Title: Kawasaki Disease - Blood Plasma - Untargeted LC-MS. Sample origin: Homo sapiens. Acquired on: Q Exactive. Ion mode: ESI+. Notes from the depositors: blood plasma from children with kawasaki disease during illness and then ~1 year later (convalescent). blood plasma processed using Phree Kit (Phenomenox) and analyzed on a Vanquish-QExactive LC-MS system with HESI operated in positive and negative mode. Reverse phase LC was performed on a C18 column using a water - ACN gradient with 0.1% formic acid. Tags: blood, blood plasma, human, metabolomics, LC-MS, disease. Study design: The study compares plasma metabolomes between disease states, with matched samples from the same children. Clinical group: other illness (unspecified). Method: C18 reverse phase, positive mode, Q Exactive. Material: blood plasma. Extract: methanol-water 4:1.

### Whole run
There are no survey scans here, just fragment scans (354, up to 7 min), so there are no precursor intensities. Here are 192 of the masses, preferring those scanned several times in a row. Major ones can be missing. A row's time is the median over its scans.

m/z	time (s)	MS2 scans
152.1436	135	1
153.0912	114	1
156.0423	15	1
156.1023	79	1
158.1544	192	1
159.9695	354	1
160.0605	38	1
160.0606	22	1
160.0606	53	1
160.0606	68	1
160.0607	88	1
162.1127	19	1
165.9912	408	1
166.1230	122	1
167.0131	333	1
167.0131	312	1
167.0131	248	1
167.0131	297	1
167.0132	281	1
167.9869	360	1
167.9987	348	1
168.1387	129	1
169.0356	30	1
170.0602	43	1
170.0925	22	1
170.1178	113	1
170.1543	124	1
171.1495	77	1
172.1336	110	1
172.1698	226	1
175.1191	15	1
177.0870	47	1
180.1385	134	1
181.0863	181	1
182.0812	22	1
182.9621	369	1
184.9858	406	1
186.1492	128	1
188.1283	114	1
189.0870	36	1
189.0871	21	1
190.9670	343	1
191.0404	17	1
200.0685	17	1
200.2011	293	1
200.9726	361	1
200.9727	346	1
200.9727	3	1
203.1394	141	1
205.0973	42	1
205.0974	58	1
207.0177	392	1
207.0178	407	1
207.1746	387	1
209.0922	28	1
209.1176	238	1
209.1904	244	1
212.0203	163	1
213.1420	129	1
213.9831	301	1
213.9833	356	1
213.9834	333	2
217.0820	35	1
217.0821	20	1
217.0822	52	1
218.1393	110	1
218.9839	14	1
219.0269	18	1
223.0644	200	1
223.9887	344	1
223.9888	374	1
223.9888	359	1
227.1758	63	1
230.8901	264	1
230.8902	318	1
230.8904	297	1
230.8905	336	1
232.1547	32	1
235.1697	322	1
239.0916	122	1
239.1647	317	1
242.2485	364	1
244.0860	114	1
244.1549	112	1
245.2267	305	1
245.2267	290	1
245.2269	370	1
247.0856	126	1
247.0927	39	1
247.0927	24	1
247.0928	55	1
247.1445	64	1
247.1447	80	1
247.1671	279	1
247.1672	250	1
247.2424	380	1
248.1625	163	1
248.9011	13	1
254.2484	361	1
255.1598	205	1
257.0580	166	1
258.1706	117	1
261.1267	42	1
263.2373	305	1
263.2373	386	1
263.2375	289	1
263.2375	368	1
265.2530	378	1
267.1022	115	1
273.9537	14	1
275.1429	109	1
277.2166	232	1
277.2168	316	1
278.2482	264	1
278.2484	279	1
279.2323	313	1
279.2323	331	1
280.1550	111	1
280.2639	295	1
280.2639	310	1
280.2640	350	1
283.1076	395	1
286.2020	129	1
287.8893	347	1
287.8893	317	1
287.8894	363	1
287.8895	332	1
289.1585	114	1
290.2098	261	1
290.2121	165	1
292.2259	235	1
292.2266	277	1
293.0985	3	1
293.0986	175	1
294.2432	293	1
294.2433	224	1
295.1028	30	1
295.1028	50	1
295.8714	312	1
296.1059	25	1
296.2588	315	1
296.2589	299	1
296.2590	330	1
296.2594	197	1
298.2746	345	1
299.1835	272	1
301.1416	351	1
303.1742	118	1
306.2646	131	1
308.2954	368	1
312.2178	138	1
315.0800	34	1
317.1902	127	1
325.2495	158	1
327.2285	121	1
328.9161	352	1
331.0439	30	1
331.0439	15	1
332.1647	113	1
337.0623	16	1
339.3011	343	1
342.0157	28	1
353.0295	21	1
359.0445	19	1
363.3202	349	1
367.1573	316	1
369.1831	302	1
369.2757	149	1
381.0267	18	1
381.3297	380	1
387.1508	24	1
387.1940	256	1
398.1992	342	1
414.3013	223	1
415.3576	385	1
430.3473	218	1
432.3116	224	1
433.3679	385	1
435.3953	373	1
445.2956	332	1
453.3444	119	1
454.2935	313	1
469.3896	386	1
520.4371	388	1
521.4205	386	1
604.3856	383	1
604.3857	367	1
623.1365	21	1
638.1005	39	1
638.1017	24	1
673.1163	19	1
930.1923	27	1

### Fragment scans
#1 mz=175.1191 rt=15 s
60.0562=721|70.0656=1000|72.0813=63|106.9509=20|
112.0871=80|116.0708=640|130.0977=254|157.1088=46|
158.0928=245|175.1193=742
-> Arginine, C6H14N4O2, [M+H]+, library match (level 2). SMILES N=C(N)NCCCC(N)C(=O)O. Class: Carboxylic acids and derivatives.
Annotated peaks:
  m/z 70.0656 C4H8N+ (C2H7N3O2 lost)
  m/z 72.0813 C4H10N+ (C2H5N3O2 lost)
  m/z 112.0871 C5H10N3+ (CH5NO2 lost)
  m/z 116.0708 C5H10NO2+ from *CCCC(N)C(=O)O
  m/z 130.0977 C5H12N3O+ (CH3NO lost)
  m/z 157.1088 C6H13N4O+ (H2O lost)
  m/z 158.0928 C6H12N3O2+ (NH3 lost)
  m/z 175.1193 precursor

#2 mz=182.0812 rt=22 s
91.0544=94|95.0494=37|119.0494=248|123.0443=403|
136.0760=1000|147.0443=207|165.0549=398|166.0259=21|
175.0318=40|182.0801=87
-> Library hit: Tyrosine; C9H11NO3; [M+H]+; NC(Cc1ccc(O)cc1)C(=O)O. (Organic acids and derivatives > Carboxylic acids and derivatives).
Annotated peaks:
  m/z 91.0544 C7H7+ (C2H5NO3 lost)
  m/z 95.0494 C6H7O+ (C3H5NO2 lost)
  m/z 119.0494 C8H7O+ (CH5NO2 lost)
  m/z 123.0443 C7H7O2+ (C2H5NO lost)
  m/z 136.0760 C8H10NO+ (CH2O2 lost)
  m/z 147.0443 C9H7O2+ (H2O + NH3 lost)
  m/z 165.0549 C9H9O3+ (NH3 lost)
  m/z 182.0801 precursor

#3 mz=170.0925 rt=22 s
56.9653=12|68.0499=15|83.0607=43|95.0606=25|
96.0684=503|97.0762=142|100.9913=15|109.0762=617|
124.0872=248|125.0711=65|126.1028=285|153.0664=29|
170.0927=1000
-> Level 2: 3-methylhistidine | C7H11N3O2 | [M+H]+ | Cn1cncc1CC(N)C(=O)O Alternative with the same formula: 1-Methyl-L-histidine (Cn1cnc(CC(N)C(=O)O)c1). Belongs to Organic acids and derivatives > Carboxylic acids and derivatives.
Annotated peaks:
  m/z 68.0499 C4H6N+ (C3H6N2O2 lost)
  m/z 83.0607 C4H7N2+ (C3H5NO2 lost)
  m/z 95.0606 C5H7N2+ (C2H5NO2 lost)
  m/z 97.0762 C5H9N2+ (C2H3NO2 lost)
  m/z 109.0762 C6H9N2+ (CH3NO2 lost)
  m/z 124.0872 C6H10N3+ (CH2O2 lost)
  m/z 125.0711 C6H9N2O+ (CH3NO lost)
  m/z 126.1028 C6H12N3+ (CO2 lost)
  m/z 153.0664 C7H9N2O2+ (NH3 lost)
  m/z 170.0927 precursor

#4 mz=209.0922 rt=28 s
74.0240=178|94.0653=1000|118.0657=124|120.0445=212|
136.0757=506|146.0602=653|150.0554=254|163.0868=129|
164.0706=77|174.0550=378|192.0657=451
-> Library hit: Kynurenine; C10H12N2O3; [M+H]+; Nc1ccccc1C(=O)CC(N)C(=O)O.
Annotated peaks:
  m/z 74.0240 C2H4NO2+ (C8H9NO lost)
  m/z 94.0653 C6H8N+ from *c1ccccc1N
  m/z 118.0657 C8H8N+ (C2H5NO3 lost)
  m/z 120.0445 C7H6NO+ from *C(=O)c1ccccc1N
  m/z 136.0757 C8H10NO+ from *CC(=O)c1ccccc1N
  m/z 146.0602 C9H8NO+ (CH5NO2 lost)
  m/z 150.0554 C8H8NO2+ (C2H5NO lost)
  m/z 163.0868 C9H11N2O+ (CH2O2 lost)
  m/z 164.0706 C9H10NO2+ (CH3NO lost)
  m/z 174.0550 C10H8NO2+ (H2O + NH3 lost)
  m/z 192.0657 C10H10NO3+ (NH3 lost)

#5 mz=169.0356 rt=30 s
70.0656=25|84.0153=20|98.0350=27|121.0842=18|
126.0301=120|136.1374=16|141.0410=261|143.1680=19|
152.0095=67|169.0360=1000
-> Likely Uric acid, O=c1[nH]c(=O)c2[nH]c(O)nc2[nH]1 (C5H4N4O3, [M+H]+). Class: Imidazopyrimidines.
Candidates for C5H4N4O3 [M+H]+, with the chance of each:
  Uric acid, O=c1[nH]c(=O)c2[nH]c(O)nc2[nH]1, p=0.80
  2,4-dihydro-1H-pyrazolo[4,3-d]pyrimidine-3,5,7-trione, O=c1[nH]c(=O)c2[nH][nH]c(=O)c2[nH]1, p=0.04
  not listed, p=0.16
Annotated peaks:
  m/z 98.0350 C3H4N3O+ (C2HNO2 lost)
  m/z 126.0301 C4H4N3O2+ (HNCO lost)
  m/z 141.0410 C4H5N4O2+ (CO lost)
  m/z 169.0360 precursor

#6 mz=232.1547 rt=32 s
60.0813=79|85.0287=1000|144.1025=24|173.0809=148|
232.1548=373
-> [M+H]+ of CAR 4:0, C11H21NO4 (rule-based lipid annotation).
Annotated peaks:
  m/z 60.0813 C3H10N+ (C8H12O4 lost)
  m/z 85.0287 C4H5O2+ (C7H17NO2 lost)
  m/z 173.0809 C8H13O4+ (C3H9N lost)
  m/z 232.1548 precursor

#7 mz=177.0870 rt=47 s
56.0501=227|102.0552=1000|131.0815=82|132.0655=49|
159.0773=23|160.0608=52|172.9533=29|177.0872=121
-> Likely Ethylenediaminediacetic acid, O=C(O)CNCCNCC(=O)O (C6H12N2O4, [M+H]+). Class: Carboxylic acids and derivatives.
Candidates for C6H12N2O4 [M+H]+, with the chance of each:
  Ethylenediaminediacetic acid, O=C(O)CNCCNCC(=O)O, p=0.72
  2-[2-aminoethyl(carboxymethyl)amino]acetic acid, NCCN(CC(=O)O)CC(=O)O, p=0.11
  not listed, p=0.17
Annotated peaks:
  m/z 56.0501 C3H6N+ (C3H7NO4 lost)
  m/z 102.0552 C4H8NO2+ from *CCNCC(=O)O
  m/z 131.0815 C5H11N2O2+ (CH2O2 lost)
  m/z 132.0655 C5H10NO3+ (CH3NO lost)
  m/z 160.0608 C6H10NO4+ (NH3 lost)
  m/z 177.0872 precursor

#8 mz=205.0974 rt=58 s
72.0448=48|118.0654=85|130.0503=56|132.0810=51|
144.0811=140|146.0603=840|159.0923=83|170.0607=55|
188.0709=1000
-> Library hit: Tryptophan; C11H12N2O2; [M+H]+; NC(Cc1c[nH]c2ccccc12)C(=O)O. Could also be O=C(O)CNCc1c[nH]c2ccccc12. (Organoheterocyclic compounds > Indoles and derivatives).
Annotated peaks:
  m/z 118.0654 C8H8N+ (C3H5NO2 lost)
  m/z 132.0810 C9H10N+ (C2H3NO2 lost)
  m/z 144.0811 C10H10N+ (CH3NO2 lost)
  m/z 146.0603 C9H8NO+ (C2H5NO lost)
  m/z 159.0923 C10H11N2+ (CH2O2 lost)
  m/z 170.0607 C11H8NO+ (H2O + NH3 lost)
  m/z 188.0709 C11H10NO2+ (NH3 lost)

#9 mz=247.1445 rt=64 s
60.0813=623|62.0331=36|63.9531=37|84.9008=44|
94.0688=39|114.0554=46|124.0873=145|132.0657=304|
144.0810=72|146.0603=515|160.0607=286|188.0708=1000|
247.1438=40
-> Likely Hypaphorine, C[N+](C)(C)C(Cc1c[nH]c2ccccc12)C(=O)O (C14H19N2O2, [M]+). Class: Carboxylic acids and derivatives.
Candidates for C14H19N2O2 [M]+, with the chance of each:
  Hypaphorine, C[N+](C)(C)C(Cc1c[nH]c2ccccc12)C(=O)O, p=0.87
  not listed, p=0.13
Annotated peaks:
  m/z 60.0813 C3H10N+ protonated trimethylamine
  m/z 114.0554 C5H8NO2+ (C9H11N lost)
  m/z 144.0810 C10H10N+ (C4H9NO2 lost)
  m/z 146.0603 C9H8NO+ (C5H11NO lost)
  m/z 188.0708 C11H10NO2+ from *C(Cc1c[nH]c2ccccc12)C(=O)O
  m/z 247.1438 precursor

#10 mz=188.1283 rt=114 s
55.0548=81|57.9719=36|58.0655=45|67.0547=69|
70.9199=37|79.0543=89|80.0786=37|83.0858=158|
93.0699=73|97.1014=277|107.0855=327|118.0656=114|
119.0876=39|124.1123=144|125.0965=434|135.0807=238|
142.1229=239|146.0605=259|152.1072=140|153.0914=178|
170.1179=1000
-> [M+H]+ of C9H17NO3; best candidate, uncertain: 9-amino-9-oxononanoic acid, NC(=O)CCCCCCCC(=O)O. Class: Fatty Acyls.
Candidates for C9H17NO3 [M+H]+, with the chance of each:
  9-amino-9-oxononanoic acid, NC(=O)CCCCCCCC(=O)O, p=0.51
  8-amino-7-oxononanoic acid, CC(N)C(=O)CCCCCC(=O)O, p=0.07
  8-amino-2-methyl-8-oxooctanoic acid, CC(CCCCCC(N)=O)C(=O)O, p=0.05
  not listed, p=0.37
Annotated peaks:
  m/z 55.0548 C4H7+ (C5H11NO3 lost)
  m/z 58.0655 C3H8N+ (C6H10O3 lost)
  m/z 67.0547 C5H7+ (C4H11NO3 lost)
  m/z 79.0543 C6H7+
  m/z 83.0858 C6H11+ (C3H7NO3 lost)
  m/z 93.0699 C7H9+
  m/z 97.1014 C7H13+ (C2H5NO3 lost)
  m/z 107.0855 C8H11+
  m/z 118.0656 C8H8N+
  m/z 124.1123 C8H14N+ (CH2O2 + H2O lost)
  m/z 125.0965 C8H13O+ (CH5NO2 lost)
  m/z 135.0807 C9H11O+ (2 H2O + NH3 lost)
  m/z 142.1229 C8H16NO+ (CH2O2 lost)
  m/z 152.1072 C9H14NO+ (2 H2O lost)
  m/z 153.0914 C9H13O2+ (H2O + NH3 lost)
  m/z 170.1179 C9H16NO2+ (H2O lost)

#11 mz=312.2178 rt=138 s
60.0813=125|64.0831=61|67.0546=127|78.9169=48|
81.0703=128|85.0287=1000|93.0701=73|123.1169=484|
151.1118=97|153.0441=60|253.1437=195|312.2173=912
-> Level 3: CAR 10:2 | C17H29NO4 | [M+H]+.
Annotated peaks:
  m/z 60.0813 C3H10N+
  m/z 67.0546 C5H7+
  m/z 81.0703 C6H9+
  m/z 85.0287 C4H5O2+
  m/z 93.0701 C7H9+
  m/z 123.1169 C9H15+ (C8H15NO4 lost)
  m/z 151.1118 C10H15O+ (C7H15NO3 lost)
  m/z 253.1437 C14H21O4+ (C3H9N lost)
  m/z 312.2173 precursor

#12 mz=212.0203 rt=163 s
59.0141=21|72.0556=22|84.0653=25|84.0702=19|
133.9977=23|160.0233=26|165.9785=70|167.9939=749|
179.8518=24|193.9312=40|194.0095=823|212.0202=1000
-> Likely 2-(1,3-benzothiazol-2-ylsulfanyl)ethanol, OCCSc1nc2ccccc2s1 (C9H9NOS2, [M+H]+). Class: Benzothiazoles.
Candidates for C9H9NOS2 [M+H]+, with the chance of each:
  2-(1,3-benzothiazol-2-ylsulfanyl)ethanol, OCCSc1nc2ccccc2s1, p=0.79
  not listed, p=0.21
Annotated peaks:
  m/z 165.9785 C7H4NS2+ (C2H6O lost)
  m/z 167.9939 C7H6NS2+ (C2H4O lost)
  m/z 194.0095 C9H8NS2+ (H2O lost)
  m/z 212.0202 precursor

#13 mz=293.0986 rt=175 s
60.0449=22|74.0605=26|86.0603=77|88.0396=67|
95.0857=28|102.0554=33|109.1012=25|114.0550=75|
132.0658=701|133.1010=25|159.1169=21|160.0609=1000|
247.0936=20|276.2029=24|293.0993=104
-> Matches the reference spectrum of EDTA. Formula C10H16N2O8, ion [M+H]+, structure O=C(O)CN(CCN(CC(=O)O)CC(=O)O)CC(=O)O.
Annotated peaks:
  m/z 60.0449 C2H6NO+
  m/z 74.0605 C3H8NO+
  m/z 86.0603 C4H8NO+
  m/z 88.0396 C3H6NO2+
  m/z 102.0554 C4H8NO2+ (C6H9NO6 lost)
  m/z 114.0550 C5H8NO2+ (C5H9NO6 lost)
  m/z 132.0658 C5H10NO3+ (C5H7NO5 lost)
  m/z 160.0609 C6H10NO4+ from *CCN(CC(=O)O)CC(=O)O
  m/z 247.0936 C9H15N2O6+ (CH2O2 lost)
  m/z 293.0993 precursor

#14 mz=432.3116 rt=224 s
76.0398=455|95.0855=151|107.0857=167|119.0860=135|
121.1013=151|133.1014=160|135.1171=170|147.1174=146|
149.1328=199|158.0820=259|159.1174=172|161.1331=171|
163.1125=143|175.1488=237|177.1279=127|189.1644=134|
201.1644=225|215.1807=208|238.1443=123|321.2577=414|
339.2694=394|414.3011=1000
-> Level 2: Glycoursodeoxycholic acid | C26H43NO5 | [M+H-H2O]+ | CC(CCC(=O)NCC(=O)O)C1CCC2C3C(O)CC4CC(O)CCC4(C)C3CCC12C. Belongs to Lipids and lipid-like molecules > Steroids and steroid derivatives.
Annotated peaks:
  m/z 76.0398 C2H6NO2+
  m/z 95.0855 C7H11+
  m/z 107.0857 C8H11+
  m/z 119.0860 C9H11+
  m/z 121.1013 C9H13+
  m/z 133.1014 C10H13+
  m/z 135.1171 C10H15+
  m/z 147.1174 C11H15+
  m/z 149.1328 C11H17+
  m/z 158.0820 C7H12NO3+ from *C(C)CCC(=O)NCC(=O)O
  m/z 159.1174 C12H15+
  m/z 161.1331 C12H17+
  m/z 163.1125 C11H15O+
  m/z 175.1488 C13H19+
  m/z 177.1279 C12H17O+
  m/z 189.1644 C14H21+
  m/z 201.1644 C15H21+
  m/z 215.1807 C16H23+
  m/z 238.1443 C13H20NO3+ (C13H22O lost)
  m/z 321.2577 C24H33+
  m/z 339.2694 C24H35O+ (C2H7NO3 lost)
  m/z 414.3011 C26H40NO3+ (H2O lost)

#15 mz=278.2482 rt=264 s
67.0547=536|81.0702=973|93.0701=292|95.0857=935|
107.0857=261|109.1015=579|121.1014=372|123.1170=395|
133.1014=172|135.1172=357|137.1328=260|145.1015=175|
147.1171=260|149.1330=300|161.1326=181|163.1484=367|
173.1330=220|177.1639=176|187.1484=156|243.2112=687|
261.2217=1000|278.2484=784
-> Tentatively the lipid FA 18:3 amide (C18H31NO, [M+H]+).
Annotated peaks:
  m/z 67.0547 C5H7+
  m/z 81.0702 C6H9+ (C12H23NO lost)
  m/z 93.0701 C7H9+ (C11H23NO lost)
  m/z 95.0857 C7H11+ (C11H21NO lost)
  m/z 107.0857 C8H11+ (C10H21NO lost)
  m/z 109.1015 C8H13+ (C10H19NO lost)
  m/z 121.1014 C9H13+ (C9H19NO lost)
  m/z 123.1170 C9H15+ (C9H17NO lost)
  m/z 133.1014 C10H13+ (C8H19NO lost)
  m/z 135.1172 C10H15+ (C8H17NO lost)
  m/z 137.1328 C10H17+ (C8H15NO lost)
  m/z 145.1015 C11H13+
  m/z 147.1171 C11H15+ (C7H17NO lost)
  m/z 149.1330 C11H17+ (C7H15NO lost)
  m/z 161.1326 C12H17+ (C6H15NO lost)
  m/z 163.1484 C12H19+ (C6H13NO lost)
  m/z 177.1639 C13H21+ (C5H11NO lost)
  m/z 243.2112 C18H27+ (H2O + NH3 lost)
  m/z 261.2217 C18H29O+ (NH3 lost)
  m/z 278.2484 precursor

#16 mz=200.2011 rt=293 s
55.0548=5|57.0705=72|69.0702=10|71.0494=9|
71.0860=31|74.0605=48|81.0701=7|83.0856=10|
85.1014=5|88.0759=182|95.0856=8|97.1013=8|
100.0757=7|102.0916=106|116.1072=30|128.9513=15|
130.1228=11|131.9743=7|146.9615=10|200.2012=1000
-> [M+H]+ of C12H25NO; probably Dodecanamide, CCCCCCCCCCCC(N)=O or a near isomer. Class: Fatty Acyls.
Annotated peaks:
  m/z 57.0705 C4H9+ (C8H17NO lost)
  m/z 69.0702 C5H9+ (C7H17NO lost)
  m/z 71.0494 C4H7O+ (C8H19N lost)
  m/z 71.0860 C5H11+ (C7H15NO lost)
  m/z 74.0605 C3H8NO+ (C9H18 lost)
  m/z 83.0856 C6H11+ (C6H15NO lost)
  m/z 88.0759 C4H10NO+ (C8H16 lost)
  m/z 95.0856 C7H11+
  m/z 97.1013 C7H13+ (C5H13NO lost)
  m/z 102.0916 C5H12NO+ (C7H14 lost)
  m/z 116.1072 C6H14NO+ (C6H12 lost)
  m/z 130.1228 C7H16NO+ (C5H10 lost)
  m/z 200.2012 precursor

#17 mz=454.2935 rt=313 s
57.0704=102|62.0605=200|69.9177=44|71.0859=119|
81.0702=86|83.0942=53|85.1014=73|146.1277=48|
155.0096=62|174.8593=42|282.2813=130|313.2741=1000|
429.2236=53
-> [M+H]+ of LPE 16:0, C21H44NO7P (rule-based lipid annotation). Branching and the place of the chain on the backbone are not determined.
Annotated peaks:
  m/z 57.0704 C4H9+
  m/z 62.0605 C2H8NO+
  m/z 71.0859 C5H11+
  m/z 81.0702 C6H9+
  m/z 85.1014 C6H13+
  m/z 313.2741 C19H37O3+ (C2H8NO4P lost)

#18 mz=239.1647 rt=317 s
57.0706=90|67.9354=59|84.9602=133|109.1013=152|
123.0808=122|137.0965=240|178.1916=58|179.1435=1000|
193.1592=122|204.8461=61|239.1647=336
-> [M+H]+ of C14H22O3; a weak lead is 3,4-Dimethyl-5-pentyl-2-furanpropanoic acid, CCCCCc1oc(CCC(=O)O)c(C)c1C or something close to it.
Candidates for C14H22O3 [M+H]+, with the chance of each:
  3,4-Dimethyl-5-pentyl-2-furanpropanoic acid, CCCCCc1oc(CCC(=O)O)c(C)c1C, p=0.41
  not listed, p=0.59
Annotated peaks:
  m/z 57.0706 C4H9+ (C10H14O3 lost)
  m/z 109.1013 C8H13+ (C6H10O3 lost)
  m/z 123.0808 C8H11O+ (C6H12O2 lost)
  m/z 137.0965 C9H13O+ (C5H10O2 lost)
  m/z 179.1435 C12H19O+ (C2H4O2 lost)
  m/z 193.1592 C13H21O+ (CH2O2 lost)
  m/z 239.1647 precursor

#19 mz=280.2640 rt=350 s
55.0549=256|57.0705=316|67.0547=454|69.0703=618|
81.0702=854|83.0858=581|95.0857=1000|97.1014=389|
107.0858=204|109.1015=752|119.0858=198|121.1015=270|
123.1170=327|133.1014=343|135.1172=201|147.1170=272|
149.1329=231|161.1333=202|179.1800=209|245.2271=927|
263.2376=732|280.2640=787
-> Tentatively the lipid FA 18:2 amide (C18H33NO, [M+H]+).
Annotated peaks:
  m/z 55.0549 C4H7+
  m/z 57.0705 C4H9+
  m/z 67.0547 C5H7+
  m/z 69.0703 C5H9+
  m/z 81.0702 C6H9+ (C12H25NO lost)
  m/z 83.0858 C6H11+ (C12H23NO lost)
  m/z 95.0857 C7H11+ (C11H23NO lost)
  m/z 97.1014 C7H13+ (C11H21NO lost)
  m/z 107.0858 C8H11+ (C10H23NO lost)
  m/z 109.1015 C8H13+ (C10H21NO lost)
  m/z 119.0858 C9H11+
  m/z 121.1015 C9H13+ (C9H21NO lost)
  m/z 123.1170 C9H15+ (C9H19NO lost)
  m/z 133.1014 C10H13+
  m/z 135.1172 C10H15+ (C8H19NO lost)
  m/z 147.1170 C11H15+
  m/z 149.1329 C11H17+ (C7H17NO lost)
  m/z 179.1800 C13H23+ (C5H11NO lost)
  m/z 245.2271 C18H29+ (H2O + NH3 lost)
  m/z 263.2376 C18H31O+ (NH3 lost)
  m/z 280.2640 precursor

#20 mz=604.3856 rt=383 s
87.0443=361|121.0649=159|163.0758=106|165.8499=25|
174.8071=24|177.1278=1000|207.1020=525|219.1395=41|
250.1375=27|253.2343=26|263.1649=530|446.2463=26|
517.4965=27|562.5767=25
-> Likely Cc1cc(CCC(=O)OCCOCCOCCOC(=O)CCc2cc(C)c(O)c(C(C)(C)C)c2)cc(C(C)(C)C)c1O (C34H50O8, [M+NH4]+). Class: Benzene and substituted derivatives.
Candidates for C34H50O8 [M+NH4]+, with the chance of each:
  Cc1cc(CCC(=O)OCCOCCOCCOC(=O)CCc2cc(C)c(O)c(C(C)(C)C)c2)cc(C(C)(C)C)c1O, p=0.84
  not listed, p=0.16
Annotated peaks:
  m/z 87.0443 C4H7O2+
  m/z 121.0649 C8H9O+
  m/z 163.0758 C10H11O2+
  m/z 177.1278 C12H17O+ from *Cc1cc(C)c(O)c(C(C)(C)C)c1
  m/z 207.1020 C12H15O3+
  m/z 263.1649 C16H23O3+ from *CCOC(=O)CCc1cc(C)c(O)c(C(C)(C)C)c1

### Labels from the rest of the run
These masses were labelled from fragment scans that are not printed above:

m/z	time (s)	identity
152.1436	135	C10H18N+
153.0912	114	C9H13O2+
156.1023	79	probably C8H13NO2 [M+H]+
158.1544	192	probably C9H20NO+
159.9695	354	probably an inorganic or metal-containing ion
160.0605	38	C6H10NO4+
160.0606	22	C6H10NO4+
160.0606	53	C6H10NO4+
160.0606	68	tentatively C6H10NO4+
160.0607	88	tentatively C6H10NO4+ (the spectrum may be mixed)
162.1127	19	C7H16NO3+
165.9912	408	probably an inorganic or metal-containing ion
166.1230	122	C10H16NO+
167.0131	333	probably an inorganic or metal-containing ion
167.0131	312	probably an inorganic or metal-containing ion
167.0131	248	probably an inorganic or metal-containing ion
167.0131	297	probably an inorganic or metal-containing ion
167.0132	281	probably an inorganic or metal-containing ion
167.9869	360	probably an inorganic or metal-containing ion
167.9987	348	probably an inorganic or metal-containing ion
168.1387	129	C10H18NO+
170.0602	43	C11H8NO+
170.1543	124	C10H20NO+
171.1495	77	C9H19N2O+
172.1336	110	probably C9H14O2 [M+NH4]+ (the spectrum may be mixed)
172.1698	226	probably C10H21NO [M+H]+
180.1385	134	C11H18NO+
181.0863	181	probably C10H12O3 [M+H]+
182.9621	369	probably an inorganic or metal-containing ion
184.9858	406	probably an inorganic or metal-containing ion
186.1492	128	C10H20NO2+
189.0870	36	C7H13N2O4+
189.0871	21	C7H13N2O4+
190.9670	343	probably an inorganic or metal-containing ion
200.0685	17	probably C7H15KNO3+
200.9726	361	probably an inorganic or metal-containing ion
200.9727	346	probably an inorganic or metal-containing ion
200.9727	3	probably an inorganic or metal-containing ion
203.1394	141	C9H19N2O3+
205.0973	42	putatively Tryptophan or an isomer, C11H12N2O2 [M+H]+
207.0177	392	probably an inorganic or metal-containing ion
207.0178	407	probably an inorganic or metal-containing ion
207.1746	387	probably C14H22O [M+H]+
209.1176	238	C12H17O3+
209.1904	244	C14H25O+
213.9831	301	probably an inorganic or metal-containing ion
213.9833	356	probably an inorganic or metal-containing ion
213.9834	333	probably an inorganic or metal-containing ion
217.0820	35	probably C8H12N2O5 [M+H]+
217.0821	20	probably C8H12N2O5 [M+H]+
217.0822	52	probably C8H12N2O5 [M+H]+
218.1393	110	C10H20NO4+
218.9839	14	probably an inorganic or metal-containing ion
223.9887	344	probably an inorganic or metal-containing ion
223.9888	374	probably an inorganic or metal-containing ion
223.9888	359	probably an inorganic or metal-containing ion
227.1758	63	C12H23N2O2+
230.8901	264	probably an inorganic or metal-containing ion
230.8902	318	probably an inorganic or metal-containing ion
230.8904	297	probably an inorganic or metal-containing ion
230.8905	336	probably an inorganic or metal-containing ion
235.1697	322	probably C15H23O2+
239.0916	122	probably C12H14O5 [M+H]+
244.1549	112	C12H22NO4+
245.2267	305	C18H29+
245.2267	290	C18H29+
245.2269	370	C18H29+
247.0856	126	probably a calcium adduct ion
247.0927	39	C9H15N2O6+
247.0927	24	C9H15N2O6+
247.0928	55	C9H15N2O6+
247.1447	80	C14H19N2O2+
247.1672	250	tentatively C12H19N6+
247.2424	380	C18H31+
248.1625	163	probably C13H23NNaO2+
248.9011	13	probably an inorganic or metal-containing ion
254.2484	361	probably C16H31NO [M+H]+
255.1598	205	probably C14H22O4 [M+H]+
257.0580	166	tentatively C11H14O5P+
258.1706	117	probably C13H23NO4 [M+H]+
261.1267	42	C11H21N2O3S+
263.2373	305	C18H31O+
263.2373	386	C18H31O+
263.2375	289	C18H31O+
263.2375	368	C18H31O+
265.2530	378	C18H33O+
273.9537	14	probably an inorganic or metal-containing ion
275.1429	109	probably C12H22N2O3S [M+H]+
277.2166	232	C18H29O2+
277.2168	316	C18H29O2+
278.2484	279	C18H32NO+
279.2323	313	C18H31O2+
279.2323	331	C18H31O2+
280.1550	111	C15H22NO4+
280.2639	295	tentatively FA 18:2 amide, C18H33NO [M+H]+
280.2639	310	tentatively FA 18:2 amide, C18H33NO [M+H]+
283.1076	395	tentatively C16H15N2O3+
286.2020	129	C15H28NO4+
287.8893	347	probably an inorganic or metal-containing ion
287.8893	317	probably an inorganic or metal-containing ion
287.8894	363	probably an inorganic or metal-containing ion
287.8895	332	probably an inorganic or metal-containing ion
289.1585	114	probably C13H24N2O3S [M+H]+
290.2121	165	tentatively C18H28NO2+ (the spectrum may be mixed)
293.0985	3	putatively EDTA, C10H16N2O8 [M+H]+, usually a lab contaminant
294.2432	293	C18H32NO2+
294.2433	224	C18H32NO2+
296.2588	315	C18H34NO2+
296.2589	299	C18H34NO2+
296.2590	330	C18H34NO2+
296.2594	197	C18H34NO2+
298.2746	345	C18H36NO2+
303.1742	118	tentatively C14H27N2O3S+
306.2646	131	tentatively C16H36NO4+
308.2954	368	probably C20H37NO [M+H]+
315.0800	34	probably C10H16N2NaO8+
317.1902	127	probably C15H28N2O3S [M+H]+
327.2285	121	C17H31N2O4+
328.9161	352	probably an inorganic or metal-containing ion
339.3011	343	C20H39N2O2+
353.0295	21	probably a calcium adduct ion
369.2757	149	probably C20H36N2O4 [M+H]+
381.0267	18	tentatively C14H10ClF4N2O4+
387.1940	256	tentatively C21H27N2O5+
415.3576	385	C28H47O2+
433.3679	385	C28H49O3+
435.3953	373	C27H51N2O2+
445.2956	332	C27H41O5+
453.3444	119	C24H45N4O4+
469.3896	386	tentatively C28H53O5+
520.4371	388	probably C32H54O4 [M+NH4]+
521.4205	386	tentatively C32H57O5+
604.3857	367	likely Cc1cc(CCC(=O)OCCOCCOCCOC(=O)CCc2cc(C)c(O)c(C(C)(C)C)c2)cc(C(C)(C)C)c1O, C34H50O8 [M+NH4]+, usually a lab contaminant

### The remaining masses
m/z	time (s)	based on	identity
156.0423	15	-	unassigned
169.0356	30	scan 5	likely Uric acid, C5H4N4O3 [M+H]+
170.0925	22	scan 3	putatively 3-methylhistidine or an isomer, C7H11N3O2 [M+H]+
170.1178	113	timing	probably [M+H-H2O]+ of the molecule that gives 188.1283 (tentatively 9-amino-9-oxononanoic acid)
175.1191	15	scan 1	putatively Arginine, C6H14N4O2 [M+H]+
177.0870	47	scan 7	likely Ethylenediaminediacetic acid, C6H12N2O4 [M+H]+
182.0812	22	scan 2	putatively Tyrosine, C9H11NO3 [M+H]+
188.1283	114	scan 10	tentatively 9-amino-9-oxononanoic acid, C9H17NO3 [M+H]+
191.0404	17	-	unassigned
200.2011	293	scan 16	likely Dodecanamide or an isomer, C12H25NO [M+H]+, usually a lab contaminant
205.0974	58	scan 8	putatively Tryptophan or an isomer, C11H12N2O2 [M+H]+
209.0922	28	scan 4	putatively Kynurenine, C10H12N2O3 [M+H]+
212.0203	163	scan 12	likely 2-(1,3-benzothiazol-2-ylsulfanyl)ethanol, C9H9NOS2 [M+H]+, usually a lab contaminant
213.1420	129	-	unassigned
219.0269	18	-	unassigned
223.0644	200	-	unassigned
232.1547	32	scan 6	CAR 4:0, C11H21NO4 [M+H]+
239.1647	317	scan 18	tentatively 3,4-Dimethyl-5-pentyl-2-furanpropanoic acid or an isomer, C14H22O3 [M+H]+
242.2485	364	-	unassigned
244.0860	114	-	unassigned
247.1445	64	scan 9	likely Hypaphorine, C14H19N2O2 [M]+
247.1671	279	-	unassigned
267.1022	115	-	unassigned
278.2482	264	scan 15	tentatively FA 18:3 amide, C18H31NO [M+H]+
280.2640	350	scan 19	tentatively FA 18:2 amide, C18H33NO [M+H]+
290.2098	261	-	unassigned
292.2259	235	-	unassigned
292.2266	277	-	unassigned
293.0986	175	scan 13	putatively EDTA, C10H16N2O8 [M+H]+, usually a lab contaminant
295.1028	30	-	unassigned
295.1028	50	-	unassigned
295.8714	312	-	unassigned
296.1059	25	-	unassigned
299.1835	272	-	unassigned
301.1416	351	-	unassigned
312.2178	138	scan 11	CAR 10:2, C17H29NO4 [M+H]+
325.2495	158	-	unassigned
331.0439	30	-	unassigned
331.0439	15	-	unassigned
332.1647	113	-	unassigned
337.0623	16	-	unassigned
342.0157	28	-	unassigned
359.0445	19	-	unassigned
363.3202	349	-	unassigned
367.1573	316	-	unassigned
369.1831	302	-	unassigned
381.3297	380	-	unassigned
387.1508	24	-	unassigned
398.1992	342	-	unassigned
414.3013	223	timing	probably [M+H-2H2O]+ of the molecule that gives 432.3116 (putatively Glycoursodeoxycholic acid)
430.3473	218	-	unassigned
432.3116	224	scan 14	putatively Glycoursodeoxycholic acid, C26H43NO5 [M+H-H2O]+
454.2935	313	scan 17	LPE 16:0, C21H44NO7P [M+H]+
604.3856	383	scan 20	likely Cc1cc(CCC(=O)OCCOCCOCCOC(=O)CCc2cc(C)c(O)c(C(C)(C)C)c2)cc(C(C)(C)C)c1O, C34H50O8 [M+NH4]+, usually a lab contaminant
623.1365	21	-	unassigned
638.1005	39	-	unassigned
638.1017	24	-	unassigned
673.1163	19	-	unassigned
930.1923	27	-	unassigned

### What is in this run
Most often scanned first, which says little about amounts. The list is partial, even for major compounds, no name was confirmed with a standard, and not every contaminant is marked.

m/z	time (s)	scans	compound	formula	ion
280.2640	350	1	tentatively FA 18:2 amide	C18H33NO	[M+H]+
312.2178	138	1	CAR 10:2	C17H29NO4	[M+H]+
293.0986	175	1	putatively EDTA, usually a lab contaminant	C10H16N2O8	[M+H]+
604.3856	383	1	likely Cc1cc(CCC(=O)OCCOCCOCCOC(=O)CCc2cc(C)c(O)c(C(C)(C)C)c2)cc(C(C)(C)C)c1O, usually a lab contaminant	C34H50O8	[M+NH4]+
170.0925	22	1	putatively 3-methylhistidine or an isomer	C7H11N3O2	[M+H]+
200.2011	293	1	likely Dodecanamide or an isomer, usually a lab contaminant	C12H25NO	[M+H]+
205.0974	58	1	putatively Tryptophan or an isomer	C11H12N2O2	[M+H]+
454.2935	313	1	LPE 16:0	C21H44NO7P	[M+H]+
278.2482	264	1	tentatively FA 18:3 amide	C18H31NO	[M+H]+
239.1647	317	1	tentatively 3,4-Dimethyl-5-pentyl-2-furanpropanoic acid or an isomer	C14H22O3	[M+H]+
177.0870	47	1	likely Ethylenediaminediacetic acid	C6H12N2O4	[M+H]+
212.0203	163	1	likely 2-(1,3-benzothiazol-2-ylsulfanyl)ethanol, usually a lab contaminant	C9H9NOS2	[M+H]+
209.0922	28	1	putatively Kynurenine	C10H12N2O3	[M+H]+
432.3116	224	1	putatively Glycoursodeoxycholic acid	C26H43NO5	[M+H-H2O]+
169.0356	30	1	likely Uric acid	C5H4N4O3	[M+H]+
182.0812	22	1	putatively Tyrosine	C9H11NO3	[M+H]+
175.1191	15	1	putatively Arginine	C6H14N4O2	[M+H]+
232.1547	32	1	CAR 4:0	C11H21NO4	[M+H]+
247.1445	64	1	likely Hypaphorine	C14H19N2O2	[M]+
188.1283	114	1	tentatively 9-amino-9-oxononanoic acid	C9H17NO3	[M+H]+